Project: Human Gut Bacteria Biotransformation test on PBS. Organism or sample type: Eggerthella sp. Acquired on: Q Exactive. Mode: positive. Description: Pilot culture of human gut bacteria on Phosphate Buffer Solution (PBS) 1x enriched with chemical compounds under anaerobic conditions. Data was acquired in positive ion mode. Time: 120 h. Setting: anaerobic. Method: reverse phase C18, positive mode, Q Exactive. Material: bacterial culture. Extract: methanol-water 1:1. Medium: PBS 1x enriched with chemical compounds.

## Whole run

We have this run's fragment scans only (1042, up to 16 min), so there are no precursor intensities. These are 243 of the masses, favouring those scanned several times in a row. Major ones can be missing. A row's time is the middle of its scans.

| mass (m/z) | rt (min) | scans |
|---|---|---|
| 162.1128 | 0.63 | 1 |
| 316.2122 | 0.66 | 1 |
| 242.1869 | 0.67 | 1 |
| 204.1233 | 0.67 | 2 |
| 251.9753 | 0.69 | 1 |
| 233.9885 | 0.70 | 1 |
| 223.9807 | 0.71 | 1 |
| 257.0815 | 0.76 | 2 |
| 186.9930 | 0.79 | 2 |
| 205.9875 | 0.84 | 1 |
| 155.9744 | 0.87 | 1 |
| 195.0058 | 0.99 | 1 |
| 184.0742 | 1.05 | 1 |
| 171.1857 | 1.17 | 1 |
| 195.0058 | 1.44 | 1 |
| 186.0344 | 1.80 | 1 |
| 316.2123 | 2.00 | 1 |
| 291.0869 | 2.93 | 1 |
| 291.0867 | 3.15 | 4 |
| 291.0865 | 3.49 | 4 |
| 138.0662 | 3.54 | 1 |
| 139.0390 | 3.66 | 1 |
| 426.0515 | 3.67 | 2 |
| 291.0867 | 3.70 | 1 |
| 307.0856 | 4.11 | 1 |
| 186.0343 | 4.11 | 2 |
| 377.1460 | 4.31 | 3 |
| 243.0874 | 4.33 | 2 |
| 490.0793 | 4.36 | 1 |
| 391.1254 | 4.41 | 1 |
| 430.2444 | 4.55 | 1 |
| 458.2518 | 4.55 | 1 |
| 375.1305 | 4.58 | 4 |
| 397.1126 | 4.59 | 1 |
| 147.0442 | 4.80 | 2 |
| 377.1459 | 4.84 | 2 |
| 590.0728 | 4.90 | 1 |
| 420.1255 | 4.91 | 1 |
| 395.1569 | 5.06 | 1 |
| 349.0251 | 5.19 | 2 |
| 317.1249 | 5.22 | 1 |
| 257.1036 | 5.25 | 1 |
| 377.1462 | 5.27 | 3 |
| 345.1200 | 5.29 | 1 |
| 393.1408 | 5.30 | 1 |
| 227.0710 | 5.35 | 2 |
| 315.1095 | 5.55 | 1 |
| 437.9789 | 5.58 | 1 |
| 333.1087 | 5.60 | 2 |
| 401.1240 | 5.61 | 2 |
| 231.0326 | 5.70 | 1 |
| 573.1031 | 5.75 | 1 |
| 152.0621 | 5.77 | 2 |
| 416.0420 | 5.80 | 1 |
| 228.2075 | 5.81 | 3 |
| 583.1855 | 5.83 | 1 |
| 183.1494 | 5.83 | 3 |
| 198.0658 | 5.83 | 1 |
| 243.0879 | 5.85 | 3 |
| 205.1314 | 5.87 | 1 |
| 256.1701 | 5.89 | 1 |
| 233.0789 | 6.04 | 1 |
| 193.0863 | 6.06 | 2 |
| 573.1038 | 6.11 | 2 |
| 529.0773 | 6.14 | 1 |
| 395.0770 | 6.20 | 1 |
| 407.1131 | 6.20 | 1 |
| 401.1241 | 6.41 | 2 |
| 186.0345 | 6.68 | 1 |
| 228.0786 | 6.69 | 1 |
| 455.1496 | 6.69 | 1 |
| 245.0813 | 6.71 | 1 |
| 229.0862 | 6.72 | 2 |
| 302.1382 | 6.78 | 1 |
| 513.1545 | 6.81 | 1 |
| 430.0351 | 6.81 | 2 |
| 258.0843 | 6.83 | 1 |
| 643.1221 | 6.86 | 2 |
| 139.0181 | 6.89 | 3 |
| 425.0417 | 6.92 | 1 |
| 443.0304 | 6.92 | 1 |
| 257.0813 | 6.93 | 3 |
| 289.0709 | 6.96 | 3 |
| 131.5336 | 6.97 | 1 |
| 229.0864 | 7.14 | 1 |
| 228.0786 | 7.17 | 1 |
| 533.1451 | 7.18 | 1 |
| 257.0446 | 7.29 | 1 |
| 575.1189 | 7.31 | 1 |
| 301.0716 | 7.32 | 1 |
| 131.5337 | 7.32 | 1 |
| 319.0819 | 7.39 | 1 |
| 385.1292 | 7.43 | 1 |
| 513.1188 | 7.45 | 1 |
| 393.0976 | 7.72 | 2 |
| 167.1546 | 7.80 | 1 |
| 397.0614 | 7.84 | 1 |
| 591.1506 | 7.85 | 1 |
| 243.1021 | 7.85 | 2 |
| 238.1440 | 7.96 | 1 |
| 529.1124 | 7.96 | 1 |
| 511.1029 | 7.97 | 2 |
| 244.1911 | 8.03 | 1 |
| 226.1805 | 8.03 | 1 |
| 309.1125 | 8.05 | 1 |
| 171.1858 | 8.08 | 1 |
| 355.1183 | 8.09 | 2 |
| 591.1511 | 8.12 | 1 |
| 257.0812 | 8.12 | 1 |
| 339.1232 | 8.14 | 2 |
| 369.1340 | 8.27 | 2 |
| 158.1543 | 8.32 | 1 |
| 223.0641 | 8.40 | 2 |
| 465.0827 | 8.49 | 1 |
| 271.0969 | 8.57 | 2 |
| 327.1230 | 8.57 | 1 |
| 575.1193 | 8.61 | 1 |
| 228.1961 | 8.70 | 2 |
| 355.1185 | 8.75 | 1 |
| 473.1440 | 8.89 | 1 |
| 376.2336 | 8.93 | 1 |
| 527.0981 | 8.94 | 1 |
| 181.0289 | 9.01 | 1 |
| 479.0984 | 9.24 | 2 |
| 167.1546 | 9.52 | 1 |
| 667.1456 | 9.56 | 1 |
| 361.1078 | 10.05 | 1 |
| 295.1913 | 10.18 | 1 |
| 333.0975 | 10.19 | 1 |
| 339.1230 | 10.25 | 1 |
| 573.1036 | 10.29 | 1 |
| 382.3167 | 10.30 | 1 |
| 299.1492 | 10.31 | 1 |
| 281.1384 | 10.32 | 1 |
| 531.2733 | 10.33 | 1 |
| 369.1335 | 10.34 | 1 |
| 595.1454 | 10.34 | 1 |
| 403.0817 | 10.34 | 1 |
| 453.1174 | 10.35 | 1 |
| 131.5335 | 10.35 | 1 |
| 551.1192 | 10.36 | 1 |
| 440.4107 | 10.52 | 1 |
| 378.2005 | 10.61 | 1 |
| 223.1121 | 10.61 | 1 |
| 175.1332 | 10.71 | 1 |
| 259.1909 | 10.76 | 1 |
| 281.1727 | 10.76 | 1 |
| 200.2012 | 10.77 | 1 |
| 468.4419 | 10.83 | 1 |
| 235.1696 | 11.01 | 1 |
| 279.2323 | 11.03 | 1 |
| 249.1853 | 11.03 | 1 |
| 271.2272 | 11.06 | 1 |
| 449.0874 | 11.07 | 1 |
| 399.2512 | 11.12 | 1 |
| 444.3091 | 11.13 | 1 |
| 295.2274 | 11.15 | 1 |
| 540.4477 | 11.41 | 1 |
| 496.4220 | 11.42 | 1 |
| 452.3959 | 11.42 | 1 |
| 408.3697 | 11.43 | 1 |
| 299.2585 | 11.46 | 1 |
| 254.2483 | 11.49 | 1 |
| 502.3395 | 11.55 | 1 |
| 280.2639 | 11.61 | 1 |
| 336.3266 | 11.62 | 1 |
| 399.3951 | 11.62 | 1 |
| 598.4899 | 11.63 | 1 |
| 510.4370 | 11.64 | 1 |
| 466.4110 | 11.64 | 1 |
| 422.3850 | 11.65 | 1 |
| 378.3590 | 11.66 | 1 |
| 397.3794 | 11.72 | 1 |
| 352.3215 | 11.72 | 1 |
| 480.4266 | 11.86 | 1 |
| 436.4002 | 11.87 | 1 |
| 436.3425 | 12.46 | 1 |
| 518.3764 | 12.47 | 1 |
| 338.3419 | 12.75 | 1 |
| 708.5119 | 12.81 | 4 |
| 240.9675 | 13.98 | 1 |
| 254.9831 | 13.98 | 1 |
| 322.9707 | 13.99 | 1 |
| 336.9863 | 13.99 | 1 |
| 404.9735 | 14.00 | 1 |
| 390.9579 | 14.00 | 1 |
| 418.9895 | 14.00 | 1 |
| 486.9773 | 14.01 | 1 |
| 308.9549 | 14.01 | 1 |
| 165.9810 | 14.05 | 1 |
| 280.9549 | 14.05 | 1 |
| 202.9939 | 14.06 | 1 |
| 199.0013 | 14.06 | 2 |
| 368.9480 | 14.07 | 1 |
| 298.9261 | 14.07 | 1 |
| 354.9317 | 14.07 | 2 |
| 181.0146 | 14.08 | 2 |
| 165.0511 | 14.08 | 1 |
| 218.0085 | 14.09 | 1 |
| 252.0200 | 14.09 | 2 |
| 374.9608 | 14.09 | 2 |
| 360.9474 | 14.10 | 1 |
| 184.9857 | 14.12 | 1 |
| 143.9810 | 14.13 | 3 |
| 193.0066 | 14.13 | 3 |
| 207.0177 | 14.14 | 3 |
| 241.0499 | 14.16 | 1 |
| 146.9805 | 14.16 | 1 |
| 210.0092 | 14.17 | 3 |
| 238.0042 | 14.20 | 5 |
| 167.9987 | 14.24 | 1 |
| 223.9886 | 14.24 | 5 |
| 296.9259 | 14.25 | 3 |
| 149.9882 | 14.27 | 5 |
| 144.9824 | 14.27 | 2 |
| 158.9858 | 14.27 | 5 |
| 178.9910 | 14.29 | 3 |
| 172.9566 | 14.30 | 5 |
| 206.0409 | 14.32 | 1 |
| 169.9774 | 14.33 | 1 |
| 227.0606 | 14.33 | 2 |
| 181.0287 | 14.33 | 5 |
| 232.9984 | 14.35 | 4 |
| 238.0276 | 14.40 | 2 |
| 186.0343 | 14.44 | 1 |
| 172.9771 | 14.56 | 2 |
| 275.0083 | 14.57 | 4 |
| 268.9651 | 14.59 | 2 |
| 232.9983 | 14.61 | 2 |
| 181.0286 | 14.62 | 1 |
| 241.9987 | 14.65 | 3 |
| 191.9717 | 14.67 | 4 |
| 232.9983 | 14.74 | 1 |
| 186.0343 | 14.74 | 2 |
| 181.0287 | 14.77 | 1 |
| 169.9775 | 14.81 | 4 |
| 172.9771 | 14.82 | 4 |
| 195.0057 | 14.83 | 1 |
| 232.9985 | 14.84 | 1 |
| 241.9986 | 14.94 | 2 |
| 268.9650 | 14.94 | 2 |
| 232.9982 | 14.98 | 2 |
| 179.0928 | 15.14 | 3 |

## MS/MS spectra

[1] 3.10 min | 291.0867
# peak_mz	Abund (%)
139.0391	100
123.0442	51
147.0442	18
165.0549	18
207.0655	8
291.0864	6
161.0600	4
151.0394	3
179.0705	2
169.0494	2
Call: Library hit: epicatechin; C15H14O6; [M+H]+; Oc1cc(O)c2c(c1)OC(c1ccc(O)c(O)c1)C(O)C2. The spectrum does not separate it from 3`,4,4`,5,7-Pentahydroxyflavan (Oc1cc(O)c2c(c1)OC(c1ccc(O)c(O)c1)CC2O). Class: Phenylpropanoids and polyketides / Flavonoids.
Assigned peaks:
  291.0864 = precursor
  207.0655 = C11H11O4+ (C4H4O2 lost)
  179.0705 = C10H11O3+ (C5H4O3 lost)
  169.0494 = C8H9O4+ (C7H6O2 lost)
  165.0549 = C9H9O3+ (C6H6O3 lost)
  161.0600 = C10H9O2+ (C5H6O4 lost)
  151.0394 = C8H7O3+ (C7H8O3 lost)
  147.0442 = C9H7O2+ (C6H8O4 lost)
  139.0391 = C7H7O3+ (C8H8O3 lost)
  123.0442 = C7H7O2+ (C8H8O4 lost)

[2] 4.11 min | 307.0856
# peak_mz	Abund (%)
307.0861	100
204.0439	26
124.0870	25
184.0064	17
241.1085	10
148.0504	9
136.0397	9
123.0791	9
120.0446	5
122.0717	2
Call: Likely Cc1cc(C)nc(NS(=O)(=O)c2ccc(NC=O)cc2)n1 (C13H14N4O3S, [M+H]+). Confidence 0.73. Likely class: Benzene and substituted derivatives.
Assigned peaks:
  307.0861 = precursor
  241.1085 = C13H13N4O+ (H2O2S lost)
  204.0439 = C6H10N3O3S+ (C7H5N lost)
  184.0064 = C7H6NO3S+ (C6H9N3 lost)
  148.0504 = C7H6N3O+ (C6H9NO2S lost)
  136.0397 = C7H6NO2+ (C6H9N3OS lost)
  124.0870 = C6H10N3+ (C7H5NO3S lost)
  123.0791 = C6H9N3+•
  122.0717 = C6H8N3+ (C7H7NO3S lost)
  120.0446 = C7H6NO+ (C6H9N3O2S lost)
Chance of each structure for C13H14N4O3S [M+H]+:
  Cc1cc(C)nc(NS(=O)(=O)c2ccc(NC=O)cc2)n1 (0.73)
  none of these (0.27)

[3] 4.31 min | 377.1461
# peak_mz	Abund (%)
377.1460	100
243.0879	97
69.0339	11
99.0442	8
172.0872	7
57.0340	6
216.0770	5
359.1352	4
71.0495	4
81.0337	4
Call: Putatively Riboflavin (C17H20N4O6, [M+H]+): Cc1cc2nc3c(O)nc(=O)nc-3n(CC(O)C(O)C(O)CO)c2cc1C. Belongs to Organoheterocyclic compounds / Pteridines and derivatives.
Assigned peaks:
  377.1460 = precursor
  359.1352 = C17H19N4O5+ (H2O lost)
  243.0879 = C12H11N4O2+ (C5H10O4 lost)
  216.0770 = C11H10N3O2+ (C6H11NO4 lost)
  172.0872 = C10H10N3+
  99.0442 = C5H7O2+
  81.0337 = C5H5O+
  71.0495 = C4H7O+
  69.0339 = C4H5O+
  57.0340 = C3H5O+

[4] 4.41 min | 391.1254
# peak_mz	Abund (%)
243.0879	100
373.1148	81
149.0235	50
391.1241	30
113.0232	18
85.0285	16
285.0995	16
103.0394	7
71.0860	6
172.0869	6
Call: Tentatively Cc1cc2nc3c(=O)[nH]c(=O)nc-3n(CC(O)C(O)C(O)C(=O)O)c2cc1C (C17H18N4O7, [M+H]+). Confidence 0.61. Likely class: Pteridines and derivatives.
Assigned peaks:
  391.1241 = precursor
  373.1148 = C17H17N4O6+ (H2O lost)
  243.0879 = C12H11N4O2+ (C5H8O5 lost)
  172.0869 = C10H10N3+
  149.0235 = C8H5O3+
  113.0232 = C5H5O3+
  103.0394 = C4H7O3+
  85.0285 = C4H5O2+
  71.0860 = C5H11+
Chance of each structure for C17H18N4O7 [M+H]+:
  Cc1cc2nc3c(=O)[nH]c(=O)nc-3n(CC(O)C(O)C(O)C(=O)O)c2cc1C (0.61)
  none of these (0.39)

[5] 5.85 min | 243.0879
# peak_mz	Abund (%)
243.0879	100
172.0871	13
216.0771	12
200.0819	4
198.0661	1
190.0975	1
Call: Level 2: lumichrome | C12H10N4O2 | [M+H]+ | Cc1cc2nc3nc(O)nc(O)c3nc2cc1C. (Pteridines and derivatives).
Assigned peaks:
  243.0879 = precursor
  216.0771 = C11H10N3O2+ (HCN lost)
  200.0819 = C11H10N3O+ (HNCO lost)
  198.0661 = C11H8N3O+ (CH3NO lost)
  172.0871 = C10H10N3+ (C2HNO2 lost)

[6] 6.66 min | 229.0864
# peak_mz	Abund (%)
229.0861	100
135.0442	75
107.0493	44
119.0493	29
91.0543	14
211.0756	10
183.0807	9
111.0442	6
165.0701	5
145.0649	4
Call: Likely O=C1C=C(C=Cc2ccc(O)cc2)C=C(O)C1 (C14H12O3, [M+H]+). Confidence 0.75. Likely class: Stilbenes.
Assigned peaks:
  229.0861 = precursor
  211.0756 = C14H11O2+ (H2O lost)
  183.0807 = C13H11O+ (CH2O2 lost)
  165.0701 = C13H9+ (CH2O2 + H2O lost)
  145.0649 = C10H9O+ (C4H4O2 lost)
  135.0442 = C8H7O2+ (C6H6O lost)
  119.0493 = C8H7O+ (C6H6O2 lost)
  111.0442 = C6H7O2+ (C8H6O lost)
  107.0493 = C7H7O+ (C7H6O2 lost)
  91.0543 = C7H7+ benzyl/tropylium
Chance of each structure for C14H12O3 [M+H]+:
  O=C1C=C(C=Cc2ccc(O)cc2)C=C(O)C1 (0.75)
  none of these (0.25)

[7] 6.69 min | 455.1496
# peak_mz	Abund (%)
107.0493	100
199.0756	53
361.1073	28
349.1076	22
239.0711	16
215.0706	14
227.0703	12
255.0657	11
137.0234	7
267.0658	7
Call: Neutral formula C28H22O6 ([M+H]+); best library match epsilon-viniferin, SMILES c1c(O)cc(C2c3c(C=Cc4ccc(O)cc4)cc(O)cc3OC2c2ccc(O)cc2)cc1O. (Phenylpropanoids and polyketides / 2-arylbenzofuran flavonoids).
Assigned peaks:
  361.1073 = C22H17O5+ (C6H6O lost)
  349.1076 = C21H17O5+ (C7H6O lost)
  267.0658 = C16H11O4+ (C12H12O2 lost)
  255.0657 = C15H11O4+
  239.0711 = C15H11O3+
  227.0703 = C14H11O3+
  215.0706 = C13H11O3+
  199.0756 = C13H11O2+
  137.0234 = C7H5O3+
  107.0493 = C7H7O+

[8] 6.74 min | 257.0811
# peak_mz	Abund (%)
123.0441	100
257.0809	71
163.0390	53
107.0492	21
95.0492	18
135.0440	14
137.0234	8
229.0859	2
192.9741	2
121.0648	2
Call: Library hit: Dihydrodaidzein; C15H12O4; [M+H]+; O=C1c2ccc(O)cc2OCC1c1ccc(O)cc1. (Phenylpropanoids and polyketides / Isoflavonoids).
Assigned peaks:
  257.0809 = precursor
  229.0859 = C14H13O3+ (CO lost)
  163.0390 = C9H7O3+ (C6H6O lost)
  137.0234 = C7H5O3+ (C8H8O lost)
  135.0440 = C8H7O2+ (C7H6O2 lost)
  123.0441 = C7H7O2+ (C8H6O2 lost)
  121.0648 = C8H9O+ (C7H4O3 lost)
  107.0492 = C7H7O+ (C8H6O3 lost)
  95.0492 = C6H7O+ (C9H6O3 lost)

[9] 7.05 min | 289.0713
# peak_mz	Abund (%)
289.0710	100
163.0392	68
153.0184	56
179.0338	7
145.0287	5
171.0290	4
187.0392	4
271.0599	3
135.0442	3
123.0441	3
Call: Level 2: Eriodictyol | C15H12O6 | [M+H]+ | O=C1CC(c2ccc(O)c(O)c2)Oc2cc(O)cc(O)c21 Ambiguous: O=C1c2cc(O)cc(O)c2OCC1c1ccc(O)c(O)c1 fits too. (Phenylpropanoids and polyketides > Flavonoids).
Assigned peaks:
  289.0710 = precursor
  271.0599 = C15H11O5+ (H2O lost)
  187.0392 = C11H7O3+ (C4H6O3 lost)
  179.0338 = C9H7O4+ (C6H6O2 lost)
  171.0290 = C7H7O5+ (C8H6O lost)
  163.0392 = C9H7O3+ (C6H6O3 lost)
  153.0184 = C7H5O4+ (C8H8O2 lost)
  145.0287 = C9H5O2+ (C6H8O4 lost)
  135.0442 = C8H7O2+ (C7H6O4 lost)
  123.0441 = C7H7O2+ (C8H6O4 lost)

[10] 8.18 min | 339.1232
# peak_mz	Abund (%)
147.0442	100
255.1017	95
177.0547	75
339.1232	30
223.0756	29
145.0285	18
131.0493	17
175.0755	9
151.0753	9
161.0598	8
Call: [M+H]+ of Demethoxycurcumin (C20H18O5); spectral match. COc1cc(C=CC(=O)CC(=O)C=Cc2ccc(O)cc2)ccc1O. Belongs to Phenylpropanoids and polyketides > Diarylheptanoids.
Assigned peaks:
  339.1232 = precursor
  255.1017 = C16H15O3+ (C4H4O2 lost)
  223.0756 = C15H11O2+ (C5H8O3 lost)
  177.0547 = C10H9O3+ feruloyl acylium
  175.0755 = C11H11O2+ (C9H8O3 lost)
  161.0598 = C10H9O2+ (C10H10O3 lost)
  151.0753 = C9H11O2+ (C11H8O3 lost)
  147.0442 = C9H7O2+ coumaroyl acylium
  145.0285 = C9H5O2+ (C11H14O3 lost)
  131.0493 = C9H7O+

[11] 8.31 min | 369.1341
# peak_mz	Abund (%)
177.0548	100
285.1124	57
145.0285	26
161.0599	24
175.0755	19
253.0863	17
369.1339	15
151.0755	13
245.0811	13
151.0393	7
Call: Level 2: curcumin | C21H20O6 | [M+H]+ | COc1cc(C=CC(=O)CC(=O)C=Cc2ccc(O)c(OC)c2)ccc1O Ambiguous: COc1ccc(C=CC(=O)CC(=O)C=Cc2cccc(O)c2OC)cc1O fits too. Belongs to Phenylpropanoids and polyketides / Diarylheptanoids.
Assigned peaks:
  369.1339 = precursor
  285.1124 = C17H17O4+ (C4H4O2 lost)
  253.0863 = C16H13O3+ (C5H8O3 lost)
  245.0811 = C14H13O4+ (C7H8O2 lost)
  177.0548 = C10H9O3+ (C11H12O3 lost)
  175.0755 = C11H11O2+ (C10H10O4 lost)
  161.0599 = C10H9O2+
  151.0755 = C9H11O2+
  151.0393 = C8H7O3+
  145.0285 = C9H5O2+

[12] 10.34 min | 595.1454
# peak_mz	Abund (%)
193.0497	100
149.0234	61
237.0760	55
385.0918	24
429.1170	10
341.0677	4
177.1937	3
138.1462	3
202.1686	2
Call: Tentatively O=C(O)c1ccc(C(=O)OCCOC(=O)c2ccc(C(=O)OCCOC(=O)c3ccc(C(=O)OCCO)cc3)cc2)cc1 (C30H26O13, [M+H]+). Confidence 0.58.
Assigned peaks:
  385.0918 = C20H17O8+
  237.0760 = C12H13O5+
  193.0497 = C10H9O4+
  149.0234 = C8H5O3+
Chance of each structure for C30H26O13 [M+H]+:
  O=C(O)c1ccc(C(=O)OCCOC(=O)c2ccc(C(=O)OCCOC(=O)c3ccc(C(=O)OCCO)cc3)cc2)cc1 (0.58)
  none of these (0.42)

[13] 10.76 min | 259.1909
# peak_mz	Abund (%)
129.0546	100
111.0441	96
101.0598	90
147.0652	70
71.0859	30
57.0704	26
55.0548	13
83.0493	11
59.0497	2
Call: [M+H]+ of C14H26O4; probably Mono(2-ethylhexyl) adipate, CCCCC(CC)COC(=O)CCCCC(=O)O or a near isomer. Confidence 0.83. Likely class: Fatty Acyls.
Assigned peaks:
  147.0652 = C6H11O4+ (C8H16 lost)
  129.0546 = C6H9O3+ (C8H18O lost)
  111.0441 = C6H7O2+
  101.0598 = C5H9O2+ (C9H18O2 lost)
  83.0493 = C5H7O+ (C9H20O3 lost)
  71.0859 = C5H11+ (C9H16O4 lost)
  57.0704 = C4H9+
  55.0548 = C4H7+
Chance of each structure for C14H26O4 [M+H]+:
  Mono(2-ethylhexyl) adipate, CCCCC(CC)COC(=O)CCCCC(=O)O (0.40)
  Diisobutyl adipate, CC(C)COC(=O)CCCCC(=O)OCC(C)C (0.04)
  none of these (0.56)

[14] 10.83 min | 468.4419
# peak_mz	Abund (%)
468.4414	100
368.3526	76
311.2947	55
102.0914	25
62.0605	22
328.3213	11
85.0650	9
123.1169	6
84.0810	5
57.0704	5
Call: [M+H]+ of C29H57NO3; probably CCCCCCCCCCCCCCCCCC(=O)OCCN1C(C)(C)CC(O)CC1(C)C or a near isomer. Confidence 0.72. Likely class: Fatty Acyls.
Assigned peaks:
  468.4414 = precursor
  368.3526 = C23H46NO2+ (C6H12O lost)
  328.3213 = C20H42NO2+ (C9H16O lost)
  311.2947 = C20H39O2+ (C9H19NO lost)
  123.1169 = C9H15+
  102.0914 = C5H12NO+
  85.0650 = C5H9O+
  84.0810 = C5H10N+
  62.0605 = C2H8NO+
  57.0704 = C4H9+

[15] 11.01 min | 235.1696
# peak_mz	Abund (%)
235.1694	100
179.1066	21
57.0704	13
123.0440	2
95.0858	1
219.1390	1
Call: Likely 3,5-Ditert-butyl-4-hydroxybenzaldehyde, CC(C)(C)c1cc(C=O)cc(C(C)(C)C)c1O (C15H22O2, [M+H]+). Confidence 0.88.
Assigned peaks:
  235.1694 = precursor
  179.1066 = C11H15O2+ (C4H8 lost)
  123.0440 = C7H7O2+ (C8H16 lost)
  57.0704 = C4H9+ (C11H14O2 lost)
Chance of each structure for C15H22O2 [M+H]+:
  3,5-Ditert-butyl-4-hydroxybenzaldehyde, CC(C)(C)c1cc(C=O)cc(C(C)(C)C)c1O (0.88)
  3,5-Di-tert-butylsalicylaldehyde, CC(C)(C)c1cc(C=O)c(O)c(C(C)(C)C)c1 (0.06)
  none of these (0.06)

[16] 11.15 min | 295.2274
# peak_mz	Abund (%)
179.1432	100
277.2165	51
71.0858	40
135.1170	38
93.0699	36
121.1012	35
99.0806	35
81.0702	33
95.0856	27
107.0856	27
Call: [M+H]+ of FA 18:3;O, C18H30O3; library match, given at the level the spectrum supports. Class: fatty acid.
Assigned peaks:
  277.2165 = C18H29O2+ (H2O lost)
  179.1432 = C12H19O+ (C6H12O2 lost)
  135.1170 = C10H15+ (C8H16O3 lost)
  121.1012 = C9H13+ (C9H18O3 lost)
  107.0856 = C8H11+ (C10H20O3 lost)
  99.0806 = C6H11O+ (C12H20O2 lost)
  95.0856 = C7H11+
  93.0699 = C7H9+
  81.0702 = C6H9+
  71.0858 = C5H11+

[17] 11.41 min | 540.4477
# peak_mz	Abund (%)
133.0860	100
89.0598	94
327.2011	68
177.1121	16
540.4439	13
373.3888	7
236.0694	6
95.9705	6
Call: [M+NH4]+ of C28H58O8; a weak lead is CCCCCCCCCCCCCCOCCOCCOCCOCCOCCOCCOCCO or something close to it. Confidence 0.60. Likely class: Organooxygen compounds.
Assigned peaks:
  540.4439 = precursor
  327.2011 = C14H31O8+

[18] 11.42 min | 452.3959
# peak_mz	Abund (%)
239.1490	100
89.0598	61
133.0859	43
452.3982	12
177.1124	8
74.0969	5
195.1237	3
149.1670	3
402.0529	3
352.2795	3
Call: [M+NH4]+ of C24H50O6; probably CCCCCCCCCCCCCCOCCOCCOCCOCCOCCO or a near isomer. Confidence 0.74. Likely class: Organooxygen compounds.
Assigned peaks:
  452.3982 = precursor
  239.1490 = C10H23O6+

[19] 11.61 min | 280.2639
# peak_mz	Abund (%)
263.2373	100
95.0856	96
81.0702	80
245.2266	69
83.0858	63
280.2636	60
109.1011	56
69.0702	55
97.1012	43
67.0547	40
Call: Tentatively the lipid FA 18:2 amide (C18H33NO, [M+H]+). Confidence 0.66.
Assigned peaks:
  280.2636 = precursor
  263.2373 = C18H31O+ (NH3 lost)
  245.2266 = C18H29+ (H2O + NH3 lost)
  109.1011 = C8H13+ (C10H21NO lost)
  97.1012 = C7H13+ (C11H21NO lost)
  95.0856 = C7H11+ (C11H23NO lost)
  83.0858 = C6H11+ (C12H23NO lost)
  81.0702 = C6H9+ (C12H25NO lost)
  69.0702 = C5H9+
  67.0547 = C5H7+

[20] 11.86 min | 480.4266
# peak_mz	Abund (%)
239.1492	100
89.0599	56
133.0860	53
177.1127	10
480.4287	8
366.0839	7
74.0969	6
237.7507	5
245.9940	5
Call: [M+NH4]+ of C26H54O6; a weak lead is 2-[2-[2-[2-(2-hexadecoxyethoxy)ethoxy]ethoxy]ethoxy]ethanol, CCCCCCCCCCCCCCCCOCCOCCOCCOCCOCCO or something close to it. Confidence 0.55. Likely class: Organooxygen compounds.
Assigned peaks:
  480.4287 = precursor
  239.1492 = C10H23O6+

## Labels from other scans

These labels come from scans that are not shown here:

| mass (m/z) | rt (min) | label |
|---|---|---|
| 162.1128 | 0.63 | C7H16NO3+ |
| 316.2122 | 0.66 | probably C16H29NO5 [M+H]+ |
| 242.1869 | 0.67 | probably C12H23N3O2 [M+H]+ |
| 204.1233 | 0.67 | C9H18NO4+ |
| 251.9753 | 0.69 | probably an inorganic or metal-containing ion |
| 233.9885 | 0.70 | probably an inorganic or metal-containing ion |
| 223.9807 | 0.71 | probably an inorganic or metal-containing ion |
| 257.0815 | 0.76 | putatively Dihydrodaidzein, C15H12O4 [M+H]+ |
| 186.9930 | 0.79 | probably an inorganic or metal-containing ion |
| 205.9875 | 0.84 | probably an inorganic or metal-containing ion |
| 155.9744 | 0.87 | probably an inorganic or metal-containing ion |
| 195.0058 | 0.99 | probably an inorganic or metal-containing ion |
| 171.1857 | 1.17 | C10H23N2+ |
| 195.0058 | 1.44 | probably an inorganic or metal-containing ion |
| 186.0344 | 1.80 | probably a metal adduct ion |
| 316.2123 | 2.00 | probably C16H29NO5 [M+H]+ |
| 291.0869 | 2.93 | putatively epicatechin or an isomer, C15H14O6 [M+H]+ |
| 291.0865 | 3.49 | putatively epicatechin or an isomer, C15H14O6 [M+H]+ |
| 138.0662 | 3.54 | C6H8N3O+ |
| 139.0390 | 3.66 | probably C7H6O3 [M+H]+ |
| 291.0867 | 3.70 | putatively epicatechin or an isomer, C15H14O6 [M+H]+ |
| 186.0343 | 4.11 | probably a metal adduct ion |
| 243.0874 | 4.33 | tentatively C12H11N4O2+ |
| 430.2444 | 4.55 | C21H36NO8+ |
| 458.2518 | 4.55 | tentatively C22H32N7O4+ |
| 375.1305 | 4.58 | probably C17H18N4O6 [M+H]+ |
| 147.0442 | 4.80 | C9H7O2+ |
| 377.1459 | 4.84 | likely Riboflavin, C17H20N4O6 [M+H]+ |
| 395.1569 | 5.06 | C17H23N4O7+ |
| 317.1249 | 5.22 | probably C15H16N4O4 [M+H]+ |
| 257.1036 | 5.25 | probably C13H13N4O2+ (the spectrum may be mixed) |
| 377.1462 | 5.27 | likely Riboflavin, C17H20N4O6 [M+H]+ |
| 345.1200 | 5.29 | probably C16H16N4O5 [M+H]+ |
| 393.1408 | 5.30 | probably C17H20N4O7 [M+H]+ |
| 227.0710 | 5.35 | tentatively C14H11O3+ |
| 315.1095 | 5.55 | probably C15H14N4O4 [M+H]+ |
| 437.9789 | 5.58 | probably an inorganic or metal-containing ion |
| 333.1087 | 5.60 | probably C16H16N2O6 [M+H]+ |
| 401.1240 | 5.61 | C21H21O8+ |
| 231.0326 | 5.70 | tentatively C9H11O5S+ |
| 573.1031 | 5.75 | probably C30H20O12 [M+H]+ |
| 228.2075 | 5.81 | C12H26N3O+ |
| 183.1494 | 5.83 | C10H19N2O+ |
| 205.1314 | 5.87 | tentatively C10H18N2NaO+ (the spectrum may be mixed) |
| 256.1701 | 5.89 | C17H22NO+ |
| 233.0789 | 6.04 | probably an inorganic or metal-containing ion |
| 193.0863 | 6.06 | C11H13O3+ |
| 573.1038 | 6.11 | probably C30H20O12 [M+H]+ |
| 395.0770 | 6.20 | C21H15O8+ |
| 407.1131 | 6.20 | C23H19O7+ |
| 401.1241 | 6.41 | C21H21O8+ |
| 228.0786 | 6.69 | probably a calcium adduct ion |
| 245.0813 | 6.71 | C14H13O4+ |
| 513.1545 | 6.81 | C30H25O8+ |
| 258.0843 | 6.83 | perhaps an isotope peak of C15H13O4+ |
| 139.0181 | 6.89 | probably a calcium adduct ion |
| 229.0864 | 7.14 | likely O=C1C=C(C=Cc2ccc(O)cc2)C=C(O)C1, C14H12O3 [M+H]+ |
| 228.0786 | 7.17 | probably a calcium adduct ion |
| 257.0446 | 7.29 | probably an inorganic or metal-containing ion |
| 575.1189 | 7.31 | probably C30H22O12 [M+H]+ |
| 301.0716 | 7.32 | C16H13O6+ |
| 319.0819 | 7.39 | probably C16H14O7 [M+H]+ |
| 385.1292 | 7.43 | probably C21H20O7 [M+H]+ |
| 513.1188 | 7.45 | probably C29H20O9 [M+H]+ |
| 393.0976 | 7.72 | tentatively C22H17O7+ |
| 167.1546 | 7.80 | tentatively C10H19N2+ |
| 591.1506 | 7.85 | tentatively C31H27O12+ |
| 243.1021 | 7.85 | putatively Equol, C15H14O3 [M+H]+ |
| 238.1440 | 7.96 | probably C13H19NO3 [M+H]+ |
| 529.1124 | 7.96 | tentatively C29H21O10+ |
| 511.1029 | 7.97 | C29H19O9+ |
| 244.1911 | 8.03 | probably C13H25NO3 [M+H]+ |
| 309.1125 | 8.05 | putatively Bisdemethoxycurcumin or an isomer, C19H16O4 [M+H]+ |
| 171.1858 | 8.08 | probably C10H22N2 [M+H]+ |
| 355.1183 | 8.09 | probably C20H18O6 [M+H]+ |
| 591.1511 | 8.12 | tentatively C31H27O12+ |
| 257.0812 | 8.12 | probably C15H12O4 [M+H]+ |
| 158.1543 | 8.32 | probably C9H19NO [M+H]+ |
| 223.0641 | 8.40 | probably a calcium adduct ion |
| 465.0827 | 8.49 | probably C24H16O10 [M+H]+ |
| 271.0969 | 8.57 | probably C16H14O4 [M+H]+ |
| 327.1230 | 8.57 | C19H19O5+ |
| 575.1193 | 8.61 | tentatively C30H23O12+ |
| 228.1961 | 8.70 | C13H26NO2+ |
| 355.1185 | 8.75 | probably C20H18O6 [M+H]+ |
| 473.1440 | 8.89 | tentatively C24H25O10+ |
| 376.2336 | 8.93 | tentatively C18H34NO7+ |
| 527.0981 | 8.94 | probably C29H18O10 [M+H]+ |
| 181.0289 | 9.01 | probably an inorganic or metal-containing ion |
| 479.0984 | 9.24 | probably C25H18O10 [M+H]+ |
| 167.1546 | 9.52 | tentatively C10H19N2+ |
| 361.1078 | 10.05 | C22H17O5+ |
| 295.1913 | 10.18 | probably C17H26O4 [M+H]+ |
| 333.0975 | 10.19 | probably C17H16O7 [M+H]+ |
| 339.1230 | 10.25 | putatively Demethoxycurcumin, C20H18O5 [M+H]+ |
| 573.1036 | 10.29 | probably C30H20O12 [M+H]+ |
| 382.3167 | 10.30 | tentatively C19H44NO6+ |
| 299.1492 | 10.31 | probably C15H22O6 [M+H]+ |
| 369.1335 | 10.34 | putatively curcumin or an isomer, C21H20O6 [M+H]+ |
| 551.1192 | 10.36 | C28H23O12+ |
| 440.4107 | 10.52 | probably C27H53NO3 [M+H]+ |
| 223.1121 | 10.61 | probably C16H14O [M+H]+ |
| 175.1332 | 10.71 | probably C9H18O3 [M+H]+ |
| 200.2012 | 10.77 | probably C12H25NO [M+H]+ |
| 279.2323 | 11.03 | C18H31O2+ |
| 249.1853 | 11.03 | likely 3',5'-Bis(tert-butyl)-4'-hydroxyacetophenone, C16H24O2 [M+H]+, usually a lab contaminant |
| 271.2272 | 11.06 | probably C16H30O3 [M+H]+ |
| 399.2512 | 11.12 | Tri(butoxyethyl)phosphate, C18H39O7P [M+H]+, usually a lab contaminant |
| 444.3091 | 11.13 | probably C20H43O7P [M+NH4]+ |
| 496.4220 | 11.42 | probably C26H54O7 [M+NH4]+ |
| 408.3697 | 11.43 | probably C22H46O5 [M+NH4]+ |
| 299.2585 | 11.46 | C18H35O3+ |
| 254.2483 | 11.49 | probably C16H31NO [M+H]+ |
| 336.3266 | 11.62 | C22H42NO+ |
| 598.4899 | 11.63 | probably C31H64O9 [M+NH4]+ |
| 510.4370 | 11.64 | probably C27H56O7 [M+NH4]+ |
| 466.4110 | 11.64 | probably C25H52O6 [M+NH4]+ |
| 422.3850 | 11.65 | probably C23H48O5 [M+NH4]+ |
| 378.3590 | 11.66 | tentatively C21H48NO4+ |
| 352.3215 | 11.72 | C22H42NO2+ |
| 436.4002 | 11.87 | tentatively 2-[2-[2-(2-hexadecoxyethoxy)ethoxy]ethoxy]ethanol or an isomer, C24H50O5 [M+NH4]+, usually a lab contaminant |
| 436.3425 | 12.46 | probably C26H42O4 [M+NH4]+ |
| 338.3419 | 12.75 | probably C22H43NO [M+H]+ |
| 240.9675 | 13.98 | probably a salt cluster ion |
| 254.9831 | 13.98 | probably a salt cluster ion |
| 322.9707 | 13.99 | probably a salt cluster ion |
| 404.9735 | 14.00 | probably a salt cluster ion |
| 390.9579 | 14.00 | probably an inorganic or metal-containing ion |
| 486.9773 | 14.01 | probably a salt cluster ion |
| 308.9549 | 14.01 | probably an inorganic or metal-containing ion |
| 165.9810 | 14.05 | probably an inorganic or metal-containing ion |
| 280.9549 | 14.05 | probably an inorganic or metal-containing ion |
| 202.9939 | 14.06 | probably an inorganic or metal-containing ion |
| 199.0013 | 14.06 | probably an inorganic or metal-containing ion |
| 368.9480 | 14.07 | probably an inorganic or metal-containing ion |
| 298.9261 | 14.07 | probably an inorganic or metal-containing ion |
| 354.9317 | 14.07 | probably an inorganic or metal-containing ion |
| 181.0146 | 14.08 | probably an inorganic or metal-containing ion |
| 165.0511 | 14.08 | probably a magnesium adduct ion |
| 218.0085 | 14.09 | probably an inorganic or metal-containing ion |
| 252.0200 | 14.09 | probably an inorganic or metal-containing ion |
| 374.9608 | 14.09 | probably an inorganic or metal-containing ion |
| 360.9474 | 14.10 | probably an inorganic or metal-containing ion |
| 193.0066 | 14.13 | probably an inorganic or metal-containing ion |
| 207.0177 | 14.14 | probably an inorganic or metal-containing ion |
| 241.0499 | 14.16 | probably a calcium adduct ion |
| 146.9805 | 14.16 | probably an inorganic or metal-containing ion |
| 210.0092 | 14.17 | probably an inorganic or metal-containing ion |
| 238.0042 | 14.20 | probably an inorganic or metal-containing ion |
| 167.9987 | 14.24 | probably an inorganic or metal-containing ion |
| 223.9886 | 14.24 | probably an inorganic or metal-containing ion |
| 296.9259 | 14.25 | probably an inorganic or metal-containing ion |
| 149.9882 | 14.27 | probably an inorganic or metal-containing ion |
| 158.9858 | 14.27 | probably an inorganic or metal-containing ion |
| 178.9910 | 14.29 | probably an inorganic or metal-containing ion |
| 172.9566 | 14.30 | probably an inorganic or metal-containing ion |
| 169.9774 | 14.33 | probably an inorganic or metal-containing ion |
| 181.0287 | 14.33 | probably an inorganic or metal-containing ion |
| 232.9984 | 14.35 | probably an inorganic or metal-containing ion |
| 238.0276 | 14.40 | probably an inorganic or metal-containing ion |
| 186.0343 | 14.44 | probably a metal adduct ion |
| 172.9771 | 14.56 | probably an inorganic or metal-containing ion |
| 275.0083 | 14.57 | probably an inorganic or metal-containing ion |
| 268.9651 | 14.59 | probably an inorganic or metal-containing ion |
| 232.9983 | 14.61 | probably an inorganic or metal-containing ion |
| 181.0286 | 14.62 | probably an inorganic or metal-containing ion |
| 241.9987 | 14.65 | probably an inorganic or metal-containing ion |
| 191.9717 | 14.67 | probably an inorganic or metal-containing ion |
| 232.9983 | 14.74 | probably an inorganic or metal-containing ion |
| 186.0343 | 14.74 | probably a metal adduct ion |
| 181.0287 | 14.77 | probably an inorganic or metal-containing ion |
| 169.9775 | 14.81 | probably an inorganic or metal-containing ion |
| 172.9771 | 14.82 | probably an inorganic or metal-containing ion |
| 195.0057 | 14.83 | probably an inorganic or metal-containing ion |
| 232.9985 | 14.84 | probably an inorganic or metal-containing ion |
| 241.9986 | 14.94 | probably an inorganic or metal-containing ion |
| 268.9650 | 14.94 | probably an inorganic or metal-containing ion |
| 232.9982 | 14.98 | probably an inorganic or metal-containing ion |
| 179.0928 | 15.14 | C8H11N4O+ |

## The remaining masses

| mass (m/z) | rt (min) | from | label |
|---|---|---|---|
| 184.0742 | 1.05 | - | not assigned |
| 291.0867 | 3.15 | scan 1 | putatively epicatechin or an isomer, C15H14O6 [M+H]+ |
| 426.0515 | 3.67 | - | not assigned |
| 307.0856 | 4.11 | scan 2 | likely Cc1cc(C)nc(NS(=O)(=O)c2ccc(NC=O)cc2)n1, C13H14N4O3S [M+H]+ |
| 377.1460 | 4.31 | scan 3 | putatively Riboflavin, C17H20N4O6 [M+H]+ |
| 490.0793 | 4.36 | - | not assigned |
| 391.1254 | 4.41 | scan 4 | tentatively Cc1cc2nc3c(=O)[nH]c(=O)nc-3n(CC(O)C(O)C(O)C(=O)O)c2cc1C, C17H18N4O7 [M+H]+ |
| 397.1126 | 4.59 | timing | probably [M+Na]+ of the molecule that gives 375.1305 (C17H18N4O6) |
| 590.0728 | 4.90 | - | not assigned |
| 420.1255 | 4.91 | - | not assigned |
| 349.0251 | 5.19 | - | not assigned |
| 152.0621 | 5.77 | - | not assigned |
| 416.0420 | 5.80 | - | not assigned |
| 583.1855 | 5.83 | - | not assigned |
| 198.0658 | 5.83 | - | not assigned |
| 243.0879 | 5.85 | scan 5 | putatively lumichrome, C12H10N4O2 [M+H]+ |
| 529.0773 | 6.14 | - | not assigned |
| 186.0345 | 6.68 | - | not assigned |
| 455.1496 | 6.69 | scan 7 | putatively epsilon-viniferin, C28H22O6 [M+H]+ |
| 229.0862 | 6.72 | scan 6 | likely O=C1C=C(C=Cc2ccc(O)cc2)C=C(O)C1, C14H12O3 [M+H]+ |
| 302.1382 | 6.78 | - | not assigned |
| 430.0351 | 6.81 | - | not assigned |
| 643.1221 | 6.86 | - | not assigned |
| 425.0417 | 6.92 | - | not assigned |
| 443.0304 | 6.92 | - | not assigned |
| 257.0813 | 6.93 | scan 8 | putatively Dihydrodaidzein, C15H12O4 [M+H]+ |
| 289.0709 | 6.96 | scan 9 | putatively Eriodictyol or an isomer, C15H12O6 [M+H]+ |
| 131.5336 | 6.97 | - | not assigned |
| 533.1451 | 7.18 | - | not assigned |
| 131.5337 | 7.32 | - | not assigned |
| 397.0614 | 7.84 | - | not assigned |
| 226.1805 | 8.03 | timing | probably [M+H-H2O]+ of the molecule that gives 244.1911 (C13H25NO3) |
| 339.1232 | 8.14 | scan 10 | putatively Demethoxycurcumin, C20H18O5 [M+H]+ |
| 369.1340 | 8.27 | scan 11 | putatively curcumin or an isomer, C21H20O6 [M+H]+ |
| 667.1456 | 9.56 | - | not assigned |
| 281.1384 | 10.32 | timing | probably [M+H-H2O]+ of the molecule that gives 299.1492 (C15H22O6) |
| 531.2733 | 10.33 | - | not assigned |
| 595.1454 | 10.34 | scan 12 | tentatively O=C(O)c1ccc(C(=O)OCCOC(=O)c2ccc(C(=O)OCCOC(=O)c3ccc(C(=O)OCCO)cc3)cc2)cc1, C30H26O13 [M+H]+, usually a lab contaminant |
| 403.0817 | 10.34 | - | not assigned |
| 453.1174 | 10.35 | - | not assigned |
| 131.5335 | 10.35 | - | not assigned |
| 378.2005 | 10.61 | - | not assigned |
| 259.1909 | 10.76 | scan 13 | likely Mono(2-ethylhexyl) adipate or an isomer, C14H26O4 [M+H]+, usually a lab contaminant |
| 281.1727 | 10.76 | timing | probably [M+Na]+ of the molecule that gives 259.1909 (likely Mono(2-ethylhexyl) adipate or an isomer), usually a lab contaminant |
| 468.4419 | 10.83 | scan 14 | likely CCCCCCCCCCCCCCCCCC(=O)OCCN1C(C)(C)CC(O)CC1(C)C or an isomer, C29H57NO3 [M+H]+, usually a lab contaminant |
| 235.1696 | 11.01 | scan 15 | likely 3,5-Ditert-butyl-4-hydroxybenzaldehyde, C15H22O2 [M+H]+, usually a lab contaminant |
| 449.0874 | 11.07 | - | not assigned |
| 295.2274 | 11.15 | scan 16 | putatively FA 18:3;O, C18H30O3 [M+H]+ |
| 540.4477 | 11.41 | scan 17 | tentatively CCCCCCCCCCCCCCOCCOCCOCCOCCOCCOCCOCCO or an isomer, C28H58O8 [M+NH4]+, usually a lab contaminant |
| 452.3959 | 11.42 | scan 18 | likely CCCCCCCCCCCCCCOCCOCCOCCOCCOCCO or an isomer, C24H50O6 [M+NH4]+, usually a lab contaminant |
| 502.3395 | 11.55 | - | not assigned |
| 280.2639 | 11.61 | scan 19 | tentatively FA 18:2 amide, C18H33NO [M+H]+ |
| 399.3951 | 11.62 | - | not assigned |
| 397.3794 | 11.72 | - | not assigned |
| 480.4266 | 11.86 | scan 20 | tentatively 2-[2-[2-[2-(2-hexadecoxyethoxy)ethoxy]ethoxy]ethoxy]ethanol or an isomer, C26H54O6 [M+NH4]+, usually a lab contaminant |
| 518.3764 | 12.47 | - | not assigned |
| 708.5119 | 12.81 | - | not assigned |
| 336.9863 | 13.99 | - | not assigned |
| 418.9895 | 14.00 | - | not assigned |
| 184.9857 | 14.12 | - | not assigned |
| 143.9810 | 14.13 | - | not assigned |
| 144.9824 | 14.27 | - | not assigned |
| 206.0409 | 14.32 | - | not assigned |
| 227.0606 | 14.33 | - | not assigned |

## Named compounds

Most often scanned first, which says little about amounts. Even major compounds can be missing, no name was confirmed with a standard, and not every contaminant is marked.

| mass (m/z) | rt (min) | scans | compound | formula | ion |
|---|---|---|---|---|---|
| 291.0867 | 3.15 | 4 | putatively epicatechin or an isomer | C15H14O6 | [M+H]+ |
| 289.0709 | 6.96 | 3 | putatively Eriodictyol or an isomer | C15H12O6 | [M+H]+ |
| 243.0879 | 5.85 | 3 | putatively lumichrome | C12H10N4O2 | [M+H]+ |
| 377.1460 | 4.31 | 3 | putatively Riboflavin | C17H20N4O6 | [M+H]+ |
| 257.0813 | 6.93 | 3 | putatively Dihydrodaidzein | C15H12O4 | [M+H]+ |
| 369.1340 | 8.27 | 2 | putatively curcumin or an isomer | C21H20O6 | [M+H]+ |
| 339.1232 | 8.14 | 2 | putatively Demethoxycurcumin | C20H18O5 | [M+H]+ |
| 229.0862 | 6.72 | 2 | likely O=C1C=C(C=Cc2ccc(O)cc2)C=C(O)C1 | C14H12O3 | [M+H]+ |
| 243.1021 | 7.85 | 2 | putatively Equol | C15H14O3 | [M+H]+ |
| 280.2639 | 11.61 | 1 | tentatively FA 18:2 amide | C18H33NO | [M+H]+ |
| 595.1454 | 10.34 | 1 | tentatively O=C(O)c1ccc(C(=O)OCCOC(=O)c2ccc(C(=O)OCCOC(=O)c3ccc(C(=O)OCCO)cc3)cc2)cc1, usually a lab contaminant | C30H26O13 | [M+H]+ |
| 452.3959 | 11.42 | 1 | likely CCCCCCCCCCCCCCOCCOCCOCCOCCOCCO or an isomer, usually a lab contaminant | C24H50O6 | [M+NH4]+ |
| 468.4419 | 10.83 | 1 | likely CCCCCCCCCCCCCCCCCC(=O)OCCN1C(C)(C)CC(O)CC1(C)C or an isomer, usually a lab contaminant | C29H57NO3 | [M+H]+ |
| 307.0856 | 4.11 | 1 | likely Cc1cc(C)nc(NS(=O)(=O)c2ccc(NC=O)cc2)n1 | C13H14N4O3S | [M+H]+ |
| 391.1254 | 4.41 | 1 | tentatively Cc1cc2nc3c(=O)[nH]c(=O)nc-3n(CC(O)C(O)C(O)C(=O)O)c2cc1C | C17H18N4O7 | [M+H]+ |
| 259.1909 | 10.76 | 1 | likely Mono(2-ethylhexyl) adipate or an isomer, usually a lab contaminant | C14H26O4 | [M+H]+ |
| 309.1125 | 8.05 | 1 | putatively Bisdemethoxycurcumin or an isomer | C19H16O4 | [M+H]+ |
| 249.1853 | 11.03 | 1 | likely 3',5'-Bis(tert-butyl)-4'-hydroxyacetophenone, usually a lab contaminant | C16H24O2 | [M+H]+ |
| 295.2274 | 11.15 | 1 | putatively FA 18:3;O | C18H30O3 | [M+H]+ |
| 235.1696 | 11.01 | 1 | likely 3,5-Ditert-butyl-4-hydroxybenzaldehyde, usually a lab contaminant | C15H22O2 | [M+H]+ |
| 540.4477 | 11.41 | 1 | tentatively CCCCCCCCCCCCCCOCCOCCOCCOCCOCCOCCOCCO or an isomer, usually a lab contaminant | C28H58O8 | [M+NH4]+ |
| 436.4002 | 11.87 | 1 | tentatively 2-[2-[2-(2-hexadecoxyethoxy)ethoxy]ethoxy]ethanol or an isomer, usually a lab contaminant | C24H50O5 | [M+NH4]+ |
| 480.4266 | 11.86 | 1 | tentatively 2-[2-[2-[2-(2-hexadecoxyethoxy)ethoxy]ethoxy]ethoxy]ethanol or an isomer, usually a lab contaminant | C26H54O6 | [M+NH4]+ |
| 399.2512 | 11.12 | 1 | Tri(butoxyethyl)phosphate, usually a lab contaminant | C18H39O7P | [M+H]+ |
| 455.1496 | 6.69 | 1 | putatively epsilon-viniferin | C28H22O6 | [M+H]+ |